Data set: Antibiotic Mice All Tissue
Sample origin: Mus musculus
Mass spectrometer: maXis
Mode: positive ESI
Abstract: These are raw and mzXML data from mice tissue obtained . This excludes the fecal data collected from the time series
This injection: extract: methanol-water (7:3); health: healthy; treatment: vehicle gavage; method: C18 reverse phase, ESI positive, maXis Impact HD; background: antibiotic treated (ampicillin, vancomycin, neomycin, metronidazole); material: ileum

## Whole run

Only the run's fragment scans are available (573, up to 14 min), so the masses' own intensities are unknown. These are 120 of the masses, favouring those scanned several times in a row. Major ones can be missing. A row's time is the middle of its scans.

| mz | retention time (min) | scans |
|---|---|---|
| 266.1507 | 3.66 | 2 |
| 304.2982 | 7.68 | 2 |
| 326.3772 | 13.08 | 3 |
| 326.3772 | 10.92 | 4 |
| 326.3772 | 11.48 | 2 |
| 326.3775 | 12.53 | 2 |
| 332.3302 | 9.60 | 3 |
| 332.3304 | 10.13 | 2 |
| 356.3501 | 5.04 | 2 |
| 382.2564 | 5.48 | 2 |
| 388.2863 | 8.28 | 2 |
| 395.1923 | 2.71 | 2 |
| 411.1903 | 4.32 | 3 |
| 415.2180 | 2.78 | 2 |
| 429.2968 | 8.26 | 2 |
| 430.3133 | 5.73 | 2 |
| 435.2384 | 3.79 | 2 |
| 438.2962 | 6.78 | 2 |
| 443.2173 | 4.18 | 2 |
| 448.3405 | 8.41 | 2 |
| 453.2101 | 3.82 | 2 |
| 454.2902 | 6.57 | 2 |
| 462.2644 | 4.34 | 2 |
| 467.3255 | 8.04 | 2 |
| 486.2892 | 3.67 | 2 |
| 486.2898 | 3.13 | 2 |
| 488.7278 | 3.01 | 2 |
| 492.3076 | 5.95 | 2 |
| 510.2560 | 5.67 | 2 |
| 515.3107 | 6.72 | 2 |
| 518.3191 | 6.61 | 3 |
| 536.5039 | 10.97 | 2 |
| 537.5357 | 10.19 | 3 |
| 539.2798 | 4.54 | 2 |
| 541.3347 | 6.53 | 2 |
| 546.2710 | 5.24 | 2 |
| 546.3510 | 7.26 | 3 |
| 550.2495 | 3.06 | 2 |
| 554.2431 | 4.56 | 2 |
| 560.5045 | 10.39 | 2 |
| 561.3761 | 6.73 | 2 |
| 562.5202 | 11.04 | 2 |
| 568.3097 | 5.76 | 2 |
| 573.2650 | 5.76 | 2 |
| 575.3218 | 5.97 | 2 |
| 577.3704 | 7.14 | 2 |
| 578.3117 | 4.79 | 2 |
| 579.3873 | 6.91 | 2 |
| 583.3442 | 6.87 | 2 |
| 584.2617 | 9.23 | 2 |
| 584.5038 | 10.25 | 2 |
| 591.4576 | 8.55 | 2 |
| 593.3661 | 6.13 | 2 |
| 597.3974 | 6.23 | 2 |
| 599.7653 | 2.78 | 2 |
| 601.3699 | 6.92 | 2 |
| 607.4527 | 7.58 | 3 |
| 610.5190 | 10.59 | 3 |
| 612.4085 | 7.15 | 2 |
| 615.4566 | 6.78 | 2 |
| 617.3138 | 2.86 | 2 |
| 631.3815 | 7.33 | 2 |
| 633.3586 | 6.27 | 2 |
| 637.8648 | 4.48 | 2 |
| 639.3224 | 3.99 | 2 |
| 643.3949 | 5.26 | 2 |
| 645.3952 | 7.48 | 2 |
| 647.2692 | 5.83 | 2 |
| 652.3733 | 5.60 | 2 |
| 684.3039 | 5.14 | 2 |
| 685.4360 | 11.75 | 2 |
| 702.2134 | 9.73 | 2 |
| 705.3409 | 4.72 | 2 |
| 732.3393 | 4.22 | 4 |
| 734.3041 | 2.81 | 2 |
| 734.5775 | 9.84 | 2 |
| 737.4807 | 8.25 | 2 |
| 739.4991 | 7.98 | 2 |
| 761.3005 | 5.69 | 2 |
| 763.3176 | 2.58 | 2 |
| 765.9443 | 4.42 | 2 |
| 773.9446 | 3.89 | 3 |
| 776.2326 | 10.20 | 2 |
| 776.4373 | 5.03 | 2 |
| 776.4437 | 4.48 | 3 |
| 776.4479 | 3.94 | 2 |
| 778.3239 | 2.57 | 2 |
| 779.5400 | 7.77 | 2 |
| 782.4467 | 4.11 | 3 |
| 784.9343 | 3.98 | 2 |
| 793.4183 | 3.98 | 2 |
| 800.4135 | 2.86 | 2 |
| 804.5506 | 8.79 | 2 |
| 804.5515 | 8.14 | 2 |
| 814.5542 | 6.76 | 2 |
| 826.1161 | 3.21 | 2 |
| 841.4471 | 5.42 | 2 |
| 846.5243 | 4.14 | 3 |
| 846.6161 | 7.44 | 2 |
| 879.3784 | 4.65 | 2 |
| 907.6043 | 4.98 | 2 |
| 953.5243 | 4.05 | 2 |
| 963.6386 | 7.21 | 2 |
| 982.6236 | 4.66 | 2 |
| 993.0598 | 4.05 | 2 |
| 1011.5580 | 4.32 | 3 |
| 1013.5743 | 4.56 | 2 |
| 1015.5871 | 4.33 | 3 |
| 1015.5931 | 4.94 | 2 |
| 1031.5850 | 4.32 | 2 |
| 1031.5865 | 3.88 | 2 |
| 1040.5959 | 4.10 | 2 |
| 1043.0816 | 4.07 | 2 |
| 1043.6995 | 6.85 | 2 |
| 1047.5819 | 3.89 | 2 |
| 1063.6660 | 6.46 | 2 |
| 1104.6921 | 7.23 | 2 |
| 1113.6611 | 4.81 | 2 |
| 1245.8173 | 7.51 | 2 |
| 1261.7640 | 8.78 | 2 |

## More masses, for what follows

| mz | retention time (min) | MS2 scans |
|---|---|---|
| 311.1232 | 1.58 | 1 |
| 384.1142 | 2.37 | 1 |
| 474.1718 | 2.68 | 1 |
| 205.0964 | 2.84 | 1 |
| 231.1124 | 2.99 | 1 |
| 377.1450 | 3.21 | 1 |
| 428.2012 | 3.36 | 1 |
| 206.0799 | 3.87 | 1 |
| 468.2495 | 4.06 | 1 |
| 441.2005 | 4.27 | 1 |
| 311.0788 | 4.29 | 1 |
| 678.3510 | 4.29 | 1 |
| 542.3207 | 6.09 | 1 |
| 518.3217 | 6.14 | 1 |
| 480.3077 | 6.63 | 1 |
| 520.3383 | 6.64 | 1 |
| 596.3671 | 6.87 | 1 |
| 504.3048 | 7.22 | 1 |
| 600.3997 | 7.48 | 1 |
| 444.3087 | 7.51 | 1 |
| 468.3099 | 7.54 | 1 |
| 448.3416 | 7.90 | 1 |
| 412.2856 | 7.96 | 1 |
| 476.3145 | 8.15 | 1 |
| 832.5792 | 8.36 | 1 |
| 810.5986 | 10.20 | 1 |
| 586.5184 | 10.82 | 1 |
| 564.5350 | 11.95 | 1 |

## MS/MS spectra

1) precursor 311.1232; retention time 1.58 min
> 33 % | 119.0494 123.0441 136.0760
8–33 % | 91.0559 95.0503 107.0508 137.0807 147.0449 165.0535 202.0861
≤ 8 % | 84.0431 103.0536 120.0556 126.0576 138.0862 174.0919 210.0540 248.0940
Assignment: Likely Glutamyltyrosine, NC(CCC(=O)NC(Cc1ccc(O)cc1)C(=O)O)C(=O)O (C14H18N2O6, [M+H]+). (p = 0.89).
Peak assignments: 84.0431: C4H6NO+ | 95.0503: C6H7O+ | 103.0536: C8H7+ | 119.0494: C8H7O+ | 123.0441: C7H7O2+ | 136.0760: C8H10NO+ tyrosine immonium | 147.0449: C9H7O2+ | 165.0535: C9H9O3+ | 174.0919: C11H12NO+ | 202.0861: C12H12NO2+ | 210.0540: C13H8NO2+
Structure candidates for C14H18N2O6 [M+H]+, most likely first: 89% Glutamyltyrosine, NC(CCC(=O)NC(Cc1ccc(O)cc1)C(=O)O)C(=O)O | 11% not listed

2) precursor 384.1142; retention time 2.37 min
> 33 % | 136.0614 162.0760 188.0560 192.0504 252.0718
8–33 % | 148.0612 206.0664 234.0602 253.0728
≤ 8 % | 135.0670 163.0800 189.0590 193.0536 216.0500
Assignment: S-N6-succinyladenosine, C14H17N5O8, [M+H]+, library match (level 2). SMILES O=C(O)CC(Nc1ncnc2c1ncn2C1OC(CO)C(O)C1O)C(=O)O.
Peak assignments: 135.0670: C6H7N4+ | 252.0718: C9H10N5O4+

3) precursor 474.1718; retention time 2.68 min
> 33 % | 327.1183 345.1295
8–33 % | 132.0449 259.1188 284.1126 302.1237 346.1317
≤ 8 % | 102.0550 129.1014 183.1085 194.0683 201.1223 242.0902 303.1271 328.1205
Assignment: Likely Folinic acid, Nc1nc(=O)c2c([nH]1)NCC(CNc1ccc(C(=O)NC(CCC(=O)O)C(=O)O)cc1)N2C=O (C20H23N7O7, [M+H]+). (p = 0.74).
Peak assignments: 129.1014: C6H13N2O+ | 132.0449: C8H6NO+ | 345.1295: C15H17N6O4+
Structure candidates for C20H23N7O7 [M+H]+, most likely first: 74% Folinic acid, Nc1nc(=O)c2c([nH]1)NCC(CNc1ccc(C(=O)NC(CCC(=O)O)C(=O)O)cc1)N2C=O | 5% CN1C(=O)c2nc(N)nc(=O)n2CC1CNc1ccc(C(=O)NC(CCC(=O)O)C(=O)O)cc1 | 3% 10-Formyltetrahydrofolate, Nc1nc2c(c(=O)[nH]1)NC(CN(C=O)c1ccc(C(=O)NC(CCC(=O)O)C(=O)O)cc1)CN2 | 18% not listed

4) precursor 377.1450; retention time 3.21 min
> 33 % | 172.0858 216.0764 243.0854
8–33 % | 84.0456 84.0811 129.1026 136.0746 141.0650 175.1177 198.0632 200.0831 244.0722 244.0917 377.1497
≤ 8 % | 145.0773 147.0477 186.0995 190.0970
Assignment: [M+H]+ of C17H20N4O6; best candidate, uncertain: Riboflavin, Cc1cc2nc3c(=O)[nH]c(=O)nc-3n(CC(O)C(O)C(O)CO)c2cc1C. (p = 0.70).
Peak assignments: 84.0811: C5H10N+ | 129.1026: C6H13N2O+ | 136.0746: C8H10NO+ | 141.0650: C6H9N2O2+ | 172.0858: C10H10N3+ | 175.1177: C6H15N4O2+ | 190.0970: C10H12N3O+ | 216.0764: C11H10N3O2+ | 244.0722: C12H10N3O3+
Structure candidates for C17H20N4O6 [M+H]+, most likely first: 70% Riboflavin, Cc1cc2nc3c(=O)[nH]c(=O)nc-3n(CC(O)C(O)C(O)CO)c2cc1C | 8% Cc1cc2nc(-c3nnco3)c(=O)n(CC(O)C(O)C(O)CO)c2cc1C | 7% Cc1cc2nc3[nH]c(=O)n(CC(O)C(O)C(O)CO)c(=O)c3nc2cc1C | 15% not listed

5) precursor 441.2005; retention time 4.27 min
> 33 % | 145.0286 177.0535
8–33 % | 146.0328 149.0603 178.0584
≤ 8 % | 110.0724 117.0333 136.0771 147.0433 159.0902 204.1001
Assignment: Likely Diferuloyl putrescine, COc1cc(C=CC(=O)NCCCCNC(=O)C=Cc2ccc(O)c(OC)c2)ccc1O (C24H28N2O6, [M+H]+). (p = 0.89).
Peak assignments: 117.0333: C8H5O+ | 145.0286: C9H5O2+ | 147.0433: C9H7O2+ coumaroyl acylium | 149.0603: C9H9O2+ | 159.0902: C10H11N2+ | 177.0535: C10H9O3+ feruloyl acylium | 204.1001: C12H14NO2+
Structure candidates for C24H28N2O6 [M+H]+, most likely first: 89% Diferuloyl putrescine, COc1cc(C=CC(=O)NCCCCNC(=O)C=Cc2ccc(O)c(OC)c2)ccc1O | 11% not listed

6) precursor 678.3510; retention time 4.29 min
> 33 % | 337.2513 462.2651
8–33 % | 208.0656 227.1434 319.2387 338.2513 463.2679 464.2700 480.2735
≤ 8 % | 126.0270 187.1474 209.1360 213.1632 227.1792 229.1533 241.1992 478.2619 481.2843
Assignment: [M+H]+ of C32H55NO12S; a weak lead is CC(CCC(=O)NCCS(=O)(=O)O)C1CCC2C3C(O)CC4CC(OC5OC(CO)C(O)C(O)C5O)CCC4(C)C3CC(O)C12C or something close to it. (p = 0.52).
Peak assignments: 187.1474: C14H19+ | 209.1360: C13H21S+ | 213.1632: C16H21+ | 227.1434: C16H19O+ | 227.1792: C17H23+ | 241.1992: C15H29S+ | 337.2513: C24H33O+ | 478.2619: C22H40NO10+ | 481.2843: C23H45O8S+
Structure candidates for C32H55NO12S [M+H]+, most likely first: 43% CC(CCC(=O)NCCS(=O)(=O)O)C1CCC2C3C(O)CC4CC(OC5OC(CO)C(O)C(O)C5O)CCC4(C)C3CC(O)C12C | 57% not listed

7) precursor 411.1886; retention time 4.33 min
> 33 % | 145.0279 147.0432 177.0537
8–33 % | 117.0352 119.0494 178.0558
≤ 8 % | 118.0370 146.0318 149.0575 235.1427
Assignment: Likely COc1cc(C=CC(=O)NCCCCNC(=O)C=Cc2ccc(O)cc2)ccc1O (C23H26N2O5, [M+H]+). (p = 0.77).
Peak assignments: 119.0494: C8H7O+ | 145.0279: C9H5O2+ | 147.0432: C9H7O2+ coumaroyl acylium | 177.0537: C10H9O3+ feruloyl acylium | 235.1427: C13H19N2O2+
Structure candidates for C23H26N2O5 [M+H]+, most likely first: 77% COc1cc(C=CC(=O)NCCCCNC(=O)C=Cc2ccc(O)cc2)ccc1O | 23% not listed

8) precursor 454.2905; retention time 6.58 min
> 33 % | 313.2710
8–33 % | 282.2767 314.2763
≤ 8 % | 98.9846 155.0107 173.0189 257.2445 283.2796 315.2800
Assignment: Level 3: LPE 16:0 | C21H44NO7P | [M+H]+.
Peak assignments: 155.0107: C3H8O5P+ | 282.2767: C18H36NO+ | 313.2710: C19H37O3+

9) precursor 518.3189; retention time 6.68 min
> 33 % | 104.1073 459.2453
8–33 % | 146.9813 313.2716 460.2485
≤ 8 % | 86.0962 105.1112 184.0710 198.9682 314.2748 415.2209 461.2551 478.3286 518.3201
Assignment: Lipid LPC 16:0 (C24H50NO7P, [M+Na]+); chains and positions are not fixed. (p = 0.96).
Peak assignments: 104.1073: C5H14NO+ | 146.9813: C2H5NaO4P+ | 313.2716: C19H37O3+ | 415.2209: C19H37NaO6P+ | 459.2453: C21H41NaO7P+ (C3H9N lost) | 518.3201: C24H50NNaO7P+ (precursor)

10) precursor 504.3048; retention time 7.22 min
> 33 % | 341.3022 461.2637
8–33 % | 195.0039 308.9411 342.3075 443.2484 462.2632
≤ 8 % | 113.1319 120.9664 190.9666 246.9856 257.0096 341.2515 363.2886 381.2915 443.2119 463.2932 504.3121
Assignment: Level 3: C23H48NO7P | [M+Na]+ | LPE 18:0 or isomer.
Peak assignments: 341.3022: C21H41O3+ | 461.2637: C21H43NaO7P+ (C2H5N lost)

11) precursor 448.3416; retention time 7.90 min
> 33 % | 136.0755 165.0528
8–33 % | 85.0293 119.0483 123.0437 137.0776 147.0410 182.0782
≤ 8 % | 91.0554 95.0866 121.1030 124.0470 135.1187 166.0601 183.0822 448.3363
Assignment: [M+H]+ of C24H49NO4S; a weak lead is N-docosanoyltaurine, CCCCCCCCCCCCCCCCCCCCCC(=O)NCCS(=O)(=O)O or something close to it. A better scan would help confirm this. (p = 0.67).
Peak assignments: 85.0293: C4H5O2+ | 95.0866: C7H11+ | 119.0483: C8H7O+ | 123.0437: C7H7O2+ | 136.0755: C8H10NO+

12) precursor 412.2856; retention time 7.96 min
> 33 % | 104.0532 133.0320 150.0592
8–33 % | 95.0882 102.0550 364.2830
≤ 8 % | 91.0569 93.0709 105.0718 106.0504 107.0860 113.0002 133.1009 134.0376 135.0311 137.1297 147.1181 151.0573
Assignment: Tentatively the lipid FA 18:2 amide of methionine (C23H41NO3S, [M+H]+). (p = 0.59).
Peak assignments: 91.0569: C4H11S+ | 93.0709: C7H9+ | 102.0550: C4H8NO2+ | 104.0532: C4H10NS+ | 106.0504: C3H8NO3+ | 107.0860: C8H11+ | 133.0320: C5H9O2S+ | 133.1009: C10H13+ | 150.0592: C5H12NO2S+ | 364.2830: C22H38NO3+ (CH4S lost)

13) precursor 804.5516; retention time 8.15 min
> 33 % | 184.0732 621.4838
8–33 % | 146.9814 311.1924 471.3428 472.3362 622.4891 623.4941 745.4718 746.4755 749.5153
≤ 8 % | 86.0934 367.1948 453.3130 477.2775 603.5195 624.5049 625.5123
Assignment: Probably PC 38:7, C46H78NO8P, as [M+H]+. (p = 0.84).
Peak assignments: 184.0732: C5H15NO4P+ | 453.3130: C26H46O4P+ | 477.2775: C27H42O5P+ | 749.5153: C43H74O8P+ (C3H5N lost)

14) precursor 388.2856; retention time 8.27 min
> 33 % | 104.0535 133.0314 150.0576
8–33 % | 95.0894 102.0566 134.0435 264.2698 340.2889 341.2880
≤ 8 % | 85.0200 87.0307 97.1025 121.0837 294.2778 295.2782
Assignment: C21H41NO3S, seen as [M+H]+. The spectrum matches Met-C16:0, CCCCCCCCCCCCCCCC(=O)NC(CCSC)C(=O)O (MSI level 2). Chain, branch and double-bond positions are not determined.
Peak assignments: 104.0535: C4H10NS+ | 133.0314: C5H9O2S+ | 150.0576: C5H12NO2S+ | 264.2698: C18H34N+ | 294.2778: C19H36NO+ (C2H6O2S lost)

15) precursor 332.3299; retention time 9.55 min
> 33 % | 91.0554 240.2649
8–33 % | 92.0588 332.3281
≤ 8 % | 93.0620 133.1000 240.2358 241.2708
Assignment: [M]+ of C23H42N; a weak lead is Benzyl-dimethyl-tetradecylammonium, CCCCCCCCCCCCCC[N+](C)(C)Cc1ccccc1 or something close to it. A better scan would help confirm this. (p = 0.54).
Peak assignments: 91.0554: C7H7+ | 332.3281: C23H42N+ (precursor)
Structure candidates for C23H42N [M]+, most likely first: 27% Benzyl-dimethyl-tetradecylammonium, CCCCCCCCCCCCCC[N+](C)(C)Cc1ccccc1 | 73% not listed

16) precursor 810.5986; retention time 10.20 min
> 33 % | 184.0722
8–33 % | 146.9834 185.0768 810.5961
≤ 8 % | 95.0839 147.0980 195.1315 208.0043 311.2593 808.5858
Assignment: Lipid PC 38:4 (C46H84NO8P, [M+H]+); chains and positions are not fixed. (p = 0.93).
Peak assignments: 146.9834: C4H4O4P+ | 184.0722: C5H15NO4P+ | 311.2593: C19H35O3+ | 810.5961: C46H85NO8P+ (precursor)

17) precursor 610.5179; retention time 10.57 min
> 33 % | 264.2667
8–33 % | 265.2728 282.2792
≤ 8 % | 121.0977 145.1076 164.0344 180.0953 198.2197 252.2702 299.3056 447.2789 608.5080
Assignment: Probably Cer 40:7;O2, C40H67NO3, as [M+H]+. (p = 0.79).
Peak assignments: 164.0344: C8H6NO3+ | 252.2702: C17H34N+ | 264.2667: C18H34N+ | 282.2792: C18H36NO+

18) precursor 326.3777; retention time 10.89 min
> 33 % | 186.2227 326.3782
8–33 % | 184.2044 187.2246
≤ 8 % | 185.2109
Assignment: Didecyl-dimethylammonium, CCCCCCCCCC[N+](C)(C)CCCCCCCCCC or a close isomer (C22H48N, [M]+). (p = 0.96). Likely class: Organonitrogen compounds.
Peak assignments: 184.2044: C12H26N+ | 186.2227: C12H28N+ | 326.3782: C22H48N+ (precursor)

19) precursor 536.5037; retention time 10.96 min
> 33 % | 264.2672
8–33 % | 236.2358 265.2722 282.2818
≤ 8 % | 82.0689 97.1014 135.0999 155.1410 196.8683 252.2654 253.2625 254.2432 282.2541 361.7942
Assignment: Cer 18:1;O2/16:1, C34H65NO3, [M+H]+; ceramide by its class-specific fragments. Double-bond positions are not determined.
Peak assignments: 97.1014: C7H13+ | 236.2358: C16H30N+ | 264.2672: C18H34N+

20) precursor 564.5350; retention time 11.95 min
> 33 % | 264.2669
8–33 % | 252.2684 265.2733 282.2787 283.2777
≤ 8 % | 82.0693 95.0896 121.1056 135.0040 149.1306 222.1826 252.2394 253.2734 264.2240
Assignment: [M+H]+ of Cer 18:1;O2/18:1, C36H69NO3 (rule-based lipid annotation).
Peak assignments: 252.2684: C17H34N+ | 264.2669: C18H34N+ | 282.2787: C18H36NO+

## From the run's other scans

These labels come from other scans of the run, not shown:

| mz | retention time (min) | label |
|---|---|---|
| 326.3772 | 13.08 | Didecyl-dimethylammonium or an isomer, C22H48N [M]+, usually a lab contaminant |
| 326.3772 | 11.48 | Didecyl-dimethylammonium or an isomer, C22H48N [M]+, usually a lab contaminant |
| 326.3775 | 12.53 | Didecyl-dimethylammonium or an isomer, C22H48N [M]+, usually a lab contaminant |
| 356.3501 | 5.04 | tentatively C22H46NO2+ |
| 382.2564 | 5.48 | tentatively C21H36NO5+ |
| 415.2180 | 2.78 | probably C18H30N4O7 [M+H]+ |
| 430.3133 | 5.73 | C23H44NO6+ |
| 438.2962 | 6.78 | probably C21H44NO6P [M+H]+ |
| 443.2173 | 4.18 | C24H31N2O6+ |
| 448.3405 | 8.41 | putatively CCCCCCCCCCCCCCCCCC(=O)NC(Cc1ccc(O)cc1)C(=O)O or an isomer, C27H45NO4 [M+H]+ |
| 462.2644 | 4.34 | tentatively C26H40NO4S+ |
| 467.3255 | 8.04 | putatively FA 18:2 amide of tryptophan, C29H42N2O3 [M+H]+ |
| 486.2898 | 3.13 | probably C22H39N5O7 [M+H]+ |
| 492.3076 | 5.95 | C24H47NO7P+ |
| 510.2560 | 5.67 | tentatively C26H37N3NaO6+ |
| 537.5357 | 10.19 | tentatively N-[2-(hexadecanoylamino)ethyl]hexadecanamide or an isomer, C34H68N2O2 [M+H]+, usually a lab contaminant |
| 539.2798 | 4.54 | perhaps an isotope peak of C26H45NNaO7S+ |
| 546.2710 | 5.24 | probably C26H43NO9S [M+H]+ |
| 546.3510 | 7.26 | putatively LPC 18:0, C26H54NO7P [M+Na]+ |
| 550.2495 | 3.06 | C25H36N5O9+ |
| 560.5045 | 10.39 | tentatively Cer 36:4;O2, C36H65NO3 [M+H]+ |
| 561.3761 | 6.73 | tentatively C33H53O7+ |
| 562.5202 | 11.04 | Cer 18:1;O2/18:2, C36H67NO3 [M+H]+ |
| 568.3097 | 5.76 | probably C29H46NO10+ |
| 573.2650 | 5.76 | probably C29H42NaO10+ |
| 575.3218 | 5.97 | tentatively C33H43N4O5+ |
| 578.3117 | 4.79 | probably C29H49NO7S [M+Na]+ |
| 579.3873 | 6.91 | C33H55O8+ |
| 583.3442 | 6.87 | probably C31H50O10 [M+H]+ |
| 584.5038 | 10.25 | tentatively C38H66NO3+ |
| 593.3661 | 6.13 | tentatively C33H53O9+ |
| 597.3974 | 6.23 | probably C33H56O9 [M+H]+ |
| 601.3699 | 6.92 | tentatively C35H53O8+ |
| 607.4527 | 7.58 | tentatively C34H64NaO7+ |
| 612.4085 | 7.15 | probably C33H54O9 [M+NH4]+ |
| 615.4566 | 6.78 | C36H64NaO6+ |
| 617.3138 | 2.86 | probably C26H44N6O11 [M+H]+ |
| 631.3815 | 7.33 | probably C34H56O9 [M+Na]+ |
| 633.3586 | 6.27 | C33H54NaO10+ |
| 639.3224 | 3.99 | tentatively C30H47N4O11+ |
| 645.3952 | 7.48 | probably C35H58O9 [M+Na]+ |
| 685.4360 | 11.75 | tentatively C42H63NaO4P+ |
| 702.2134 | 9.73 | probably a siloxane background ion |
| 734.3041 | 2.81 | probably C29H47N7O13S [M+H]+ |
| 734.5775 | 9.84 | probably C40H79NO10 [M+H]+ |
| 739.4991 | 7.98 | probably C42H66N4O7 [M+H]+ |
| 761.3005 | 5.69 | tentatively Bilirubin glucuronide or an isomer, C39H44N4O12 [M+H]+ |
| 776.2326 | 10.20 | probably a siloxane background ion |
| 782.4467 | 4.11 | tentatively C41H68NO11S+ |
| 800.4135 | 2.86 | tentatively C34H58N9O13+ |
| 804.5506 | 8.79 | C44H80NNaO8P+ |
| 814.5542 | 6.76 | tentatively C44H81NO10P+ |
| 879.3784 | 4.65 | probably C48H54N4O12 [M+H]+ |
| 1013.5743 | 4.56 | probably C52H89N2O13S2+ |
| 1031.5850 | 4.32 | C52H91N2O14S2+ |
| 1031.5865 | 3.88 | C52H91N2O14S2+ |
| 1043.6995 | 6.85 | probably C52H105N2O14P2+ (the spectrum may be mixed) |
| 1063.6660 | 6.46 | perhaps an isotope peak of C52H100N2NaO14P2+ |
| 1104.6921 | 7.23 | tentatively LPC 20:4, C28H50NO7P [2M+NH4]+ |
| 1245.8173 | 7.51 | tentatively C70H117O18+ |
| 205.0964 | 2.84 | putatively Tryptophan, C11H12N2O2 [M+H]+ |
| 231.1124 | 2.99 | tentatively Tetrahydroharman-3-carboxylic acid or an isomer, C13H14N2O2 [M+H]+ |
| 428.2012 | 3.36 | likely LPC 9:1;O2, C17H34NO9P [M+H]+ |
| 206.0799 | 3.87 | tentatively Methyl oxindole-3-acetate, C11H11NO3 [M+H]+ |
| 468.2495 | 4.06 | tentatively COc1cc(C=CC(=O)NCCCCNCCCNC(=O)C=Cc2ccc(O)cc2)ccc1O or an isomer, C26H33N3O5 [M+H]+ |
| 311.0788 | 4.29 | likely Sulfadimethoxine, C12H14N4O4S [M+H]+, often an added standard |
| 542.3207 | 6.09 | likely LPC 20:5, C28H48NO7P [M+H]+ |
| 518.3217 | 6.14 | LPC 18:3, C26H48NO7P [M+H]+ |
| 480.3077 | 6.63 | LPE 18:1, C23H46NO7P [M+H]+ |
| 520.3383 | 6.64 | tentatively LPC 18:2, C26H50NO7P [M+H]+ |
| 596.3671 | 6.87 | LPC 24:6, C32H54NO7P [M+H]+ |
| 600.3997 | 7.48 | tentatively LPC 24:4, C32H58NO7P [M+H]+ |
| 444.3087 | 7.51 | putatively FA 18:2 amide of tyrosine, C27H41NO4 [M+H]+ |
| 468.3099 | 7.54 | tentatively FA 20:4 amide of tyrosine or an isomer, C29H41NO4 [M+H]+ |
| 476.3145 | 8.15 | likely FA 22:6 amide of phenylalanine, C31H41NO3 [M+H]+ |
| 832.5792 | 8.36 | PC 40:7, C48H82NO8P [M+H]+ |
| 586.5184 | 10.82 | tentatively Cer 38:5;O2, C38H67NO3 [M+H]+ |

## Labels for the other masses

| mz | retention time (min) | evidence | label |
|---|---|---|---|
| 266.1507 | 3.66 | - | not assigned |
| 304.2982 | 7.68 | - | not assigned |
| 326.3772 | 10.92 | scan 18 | Didecyl-dimethylammonium or an isomer, C22H48N [M]+, usually a lab contaminant |
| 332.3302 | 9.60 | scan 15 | tentatively Benzyl-dimethyl-tetradecylammonium or an isomer, C23H42N [M]+, usually a lab contaminant |
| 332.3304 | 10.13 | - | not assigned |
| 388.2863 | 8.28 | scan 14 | putatively Met-C16:0 or an isomer, C21H41NO3S [M+H]+ |
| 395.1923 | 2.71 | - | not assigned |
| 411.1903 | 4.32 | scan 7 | likely COc1cc(C=CC(=O)NCCCCNC(=O)C=Cc2ccc(O)cc2)ccc1O, C23H26N2O5 [M+H]+ |
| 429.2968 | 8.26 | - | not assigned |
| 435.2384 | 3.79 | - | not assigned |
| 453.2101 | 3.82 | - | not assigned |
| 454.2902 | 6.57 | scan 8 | LPE 16:0, C21H44NO7P [M+H]+ |
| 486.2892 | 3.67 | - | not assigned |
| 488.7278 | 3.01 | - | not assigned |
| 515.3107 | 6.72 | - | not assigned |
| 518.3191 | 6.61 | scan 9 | LPC 16:0, C24H50NO7P [M+Na]+ |
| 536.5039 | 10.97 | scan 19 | Cer 18:1;O2/16:1, C34H65NO3 [M+H]+ |
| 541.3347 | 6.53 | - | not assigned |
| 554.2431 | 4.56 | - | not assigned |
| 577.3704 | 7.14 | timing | probably [M+H-H2O]+ of the molecule that gives 612.4085 (C33H54O9) |
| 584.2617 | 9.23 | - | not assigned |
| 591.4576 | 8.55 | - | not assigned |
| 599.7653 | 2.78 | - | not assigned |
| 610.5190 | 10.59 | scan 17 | likely Cer 40:7;O2, C40H67NO3 [M+H]+ |
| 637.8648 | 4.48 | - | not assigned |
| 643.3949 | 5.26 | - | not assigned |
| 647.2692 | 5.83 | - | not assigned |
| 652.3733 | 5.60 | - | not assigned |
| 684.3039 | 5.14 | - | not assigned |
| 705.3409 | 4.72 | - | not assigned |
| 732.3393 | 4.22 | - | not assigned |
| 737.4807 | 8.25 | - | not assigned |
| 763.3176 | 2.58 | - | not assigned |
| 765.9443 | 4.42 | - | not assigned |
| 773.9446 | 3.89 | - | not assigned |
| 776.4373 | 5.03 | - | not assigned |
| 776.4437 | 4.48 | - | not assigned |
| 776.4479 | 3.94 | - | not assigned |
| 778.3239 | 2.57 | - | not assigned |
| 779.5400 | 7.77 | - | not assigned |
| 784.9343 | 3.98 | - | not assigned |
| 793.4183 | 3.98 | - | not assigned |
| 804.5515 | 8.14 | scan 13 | likely PC 38:7, C46H78NO8P [M+H]+ |
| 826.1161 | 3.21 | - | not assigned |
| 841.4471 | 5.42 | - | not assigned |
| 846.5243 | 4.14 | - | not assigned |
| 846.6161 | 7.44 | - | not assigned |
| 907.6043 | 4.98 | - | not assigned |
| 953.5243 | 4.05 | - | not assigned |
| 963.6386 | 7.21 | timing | probably [2M+H]+ of the molecule that gives 504.3048 (tentatively LPE 18:0 or an isomer) |
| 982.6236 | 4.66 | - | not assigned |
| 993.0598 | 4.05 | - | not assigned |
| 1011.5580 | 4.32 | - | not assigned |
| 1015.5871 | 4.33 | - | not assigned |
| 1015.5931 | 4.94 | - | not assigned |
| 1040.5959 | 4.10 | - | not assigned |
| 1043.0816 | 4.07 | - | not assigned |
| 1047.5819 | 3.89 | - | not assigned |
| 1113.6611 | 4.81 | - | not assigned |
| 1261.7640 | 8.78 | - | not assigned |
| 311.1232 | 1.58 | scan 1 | likely Glutamyltyrosine, C14H18N2O6 [M+H]+ |
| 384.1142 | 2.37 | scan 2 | putatively S-N6-succinyladenosine, C14H17N5O8 [M+H]+ |
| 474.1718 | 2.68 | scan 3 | likely Folinic acid, C20H23N7O7 [M+H]+ |
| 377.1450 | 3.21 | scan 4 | tentatively Riboflavin, C17H20N4O6 [M+H]+ |
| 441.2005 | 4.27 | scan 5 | likely Diferuloyl putrescine, C24H28N2O6 [M+H]+ |
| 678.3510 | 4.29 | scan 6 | tentatively CC(CCC(=O)NCCS(=O)(=O)O)C1CCC2C3C(O)CC4CC(OC5OC(CO)C(O)C(O)C5O)CCC4(C)C3CC(O)C12C or an isomer, C32H55NO12S [M+H]+ |
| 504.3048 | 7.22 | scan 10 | tentatively LPE 18:0 or an isomer, C23H48NO7P [M+Na]+ |
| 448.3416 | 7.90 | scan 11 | tentatively N-docosanoyltaurine or an isomer, C24H49NO4S [M+H]+ |
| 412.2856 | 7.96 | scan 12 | tentatively FA 18:2 amide of methionine, C23H41NO3S [M+H]+ |
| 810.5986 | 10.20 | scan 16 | PC 38:4, C46H84NO8P [M+H]+ |
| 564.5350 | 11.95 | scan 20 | Cer 18:1;O2/18:1, C36H69NO3 [M+H]+ |

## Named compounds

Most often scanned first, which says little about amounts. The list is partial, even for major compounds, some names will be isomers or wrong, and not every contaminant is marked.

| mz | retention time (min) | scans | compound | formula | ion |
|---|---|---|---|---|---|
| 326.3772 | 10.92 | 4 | Didecyl-dimethylammonium or an isomer, usually a lab contaminant | C22H48N | [M]+ |
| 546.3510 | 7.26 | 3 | putatively LPC 18:0 | C26H54NO7P | [M+Na]+ |
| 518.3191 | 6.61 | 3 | LPC 16:0 | C24H50NO7P | [M+Na]+ |
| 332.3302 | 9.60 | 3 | tentatively Benzyl-dimethyl-tetradecylammonium or an isomer, usually a lab contaminant | C23H42N | [M]+ |
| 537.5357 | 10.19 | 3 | tentatively N-[2-(hexadecanoylamino)ethyl]hexadecanamide or an isomer, usually a lab contaminant | C34H68N2O2 | [M+H]+ |
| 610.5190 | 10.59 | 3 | likely Cer 40:7;O2 | C40H67NO3 | [M+H]+ |
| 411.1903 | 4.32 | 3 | likely COc1cc(C=CC(=O)NCCCCNC(=O)C=Cc2ccc(O)cc2)ccc1O | C23H26N2O5 | [M+H]+ |
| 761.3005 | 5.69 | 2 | tentatively Bilirubin glucuronide or an isomer | C39H44N4O12 | [M+H]+ |
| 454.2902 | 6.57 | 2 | LPE 16:0 | C21H44NO7P | [M+H]+ |
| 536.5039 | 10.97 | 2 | Cer 18:1;O2/16:1 | C34H65NO3 | [M+H]+ |
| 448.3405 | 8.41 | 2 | putatively CCCCCCCCCCCCCCCCCC(=O)NC(Cc1ccc(O)cc1)C(=O)O or an isomer | C27H45NO4 | [M+H]+ |
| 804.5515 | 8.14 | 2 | likely PC 38:7 | C46H78NO8P | [M+H]+ |
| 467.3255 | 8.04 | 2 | putatively FA 18:2 amide of tryptophan | C29H42N2O3 | [M+H]+ |
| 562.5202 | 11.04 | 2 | Cer 18:1;O2/18:2 | C36H67NO3 | [M+H]+ |
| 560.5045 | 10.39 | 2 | tentatively Cer 36:4;O2 | C36H65NO3 | [M+H]+ |
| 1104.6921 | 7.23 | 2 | tentatively LPC 20:4 | C28H50NO7P | [2M+NH4]+ |
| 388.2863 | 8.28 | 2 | putatively Met-C16:0 or an isomer | C21H41NO3S | [M+H]+ |
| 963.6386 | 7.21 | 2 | tentatively LPE 18:0 or an isomer | C23H48NO7P | probably [2M+H]+ |
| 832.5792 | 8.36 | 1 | PC 40:7 | C48H82NO8P | [M+H]+ |
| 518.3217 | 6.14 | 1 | LPC 18:3 | C26H48NO7P | [M+H]+ |
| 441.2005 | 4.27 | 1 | likely Diferuloyl putrescine | C24H28N2O6 | [M+H]+ |
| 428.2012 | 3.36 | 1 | likely LPC 9:1;O2 | C17H34NO9P | [M+H]+ |
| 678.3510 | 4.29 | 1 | tentatively CC(CCC(=O)NCCS(=O)(=O)O)C1CCC2C3C(O)CC4CC(OC5OC(CO)C(O)C(O)C5O)CCC4(C)C3CC(O)C12C or an isomer | C32H55NO12S | [M+H]+ |
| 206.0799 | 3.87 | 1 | tentatively Methyl oxindole-3-acetate | C11H11NO3 | [M+H]+ |
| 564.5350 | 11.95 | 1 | Cer 18:1;O2/18:1 | C36H69NO3 | [M+H]+ |
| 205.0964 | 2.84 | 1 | putatively Tryptophan | C11H12N2O2 | [M+H]+ |
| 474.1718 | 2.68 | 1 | likely Folinic acid | C20H23N7O7 | [M+H]+ |
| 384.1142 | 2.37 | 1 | putatively S-N6-succinyladenosine | C14H17N5O8 | [M+H]+ |
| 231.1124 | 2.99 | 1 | tentatively Tetrahydroharman-3-carboxylic acid or an isomer | C13H14N2O2 | [M+H]+ |
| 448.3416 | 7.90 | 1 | tentatively N-docosanoyltaurine or an isomer | C24H49NO4S | [M+H]+ |
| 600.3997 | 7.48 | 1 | tentatively LPC 24:4 | C32H58NO7P | [M+H]+ |
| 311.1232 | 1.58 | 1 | likely Glutamyltyrosine | C14H18N2O6 | [M+H]+ |
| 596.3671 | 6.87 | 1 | LPC 24:6 | C32H54NO7P | [M+H]+ |
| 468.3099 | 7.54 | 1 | tentatively FA 20:4 amide of tyrosine or an isomer | C29H41NO4 | [M+H]+ |
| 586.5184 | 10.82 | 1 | tentatively Cer 38:5;O2 | C38H67NO3 | [M+H]+ |
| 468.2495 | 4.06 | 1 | tentatively COc1cc(C=CC(=O)NCCCCNCCCNC(=O)C=Cc2ccc(O)cc2)ccc1O or an isomer | C26H33N3O5 | [M+H]+ |
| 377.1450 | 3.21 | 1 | tentatively Riboflavin | C17H20N4O6 | [M+H]+ |
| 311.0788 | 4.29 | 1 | likely Sulfadimethoxine, often an added standard | C12H14N4O4S | [M+H]+ |
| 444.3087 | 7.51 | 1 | putatively FA 18:2 amide of tyrosine | C27H41NO4 | [M+H]+ |
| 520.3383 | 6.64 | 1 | tentatively LPC 18:2 | C26H50NO7P | [M+H]+ |
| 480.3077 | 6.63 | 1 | LPE 18:1 | C23H46NO7P | [M+H]+ |
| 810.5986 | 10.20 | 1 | PC 38:4 | C46H84NO8P | [M+H]+ |
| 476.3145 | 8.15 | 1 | likely FA 22:6 amide of phenylalanine | C31H41NO3 | [M+H]+ |
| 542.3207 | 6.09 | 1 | likely LPC 20:5 | C28H48NO7P | [M+H]+ |
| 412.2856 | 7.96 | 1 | tentatively FA 18:2 amide of methionine | C23H41NO3S | [M+H]+ |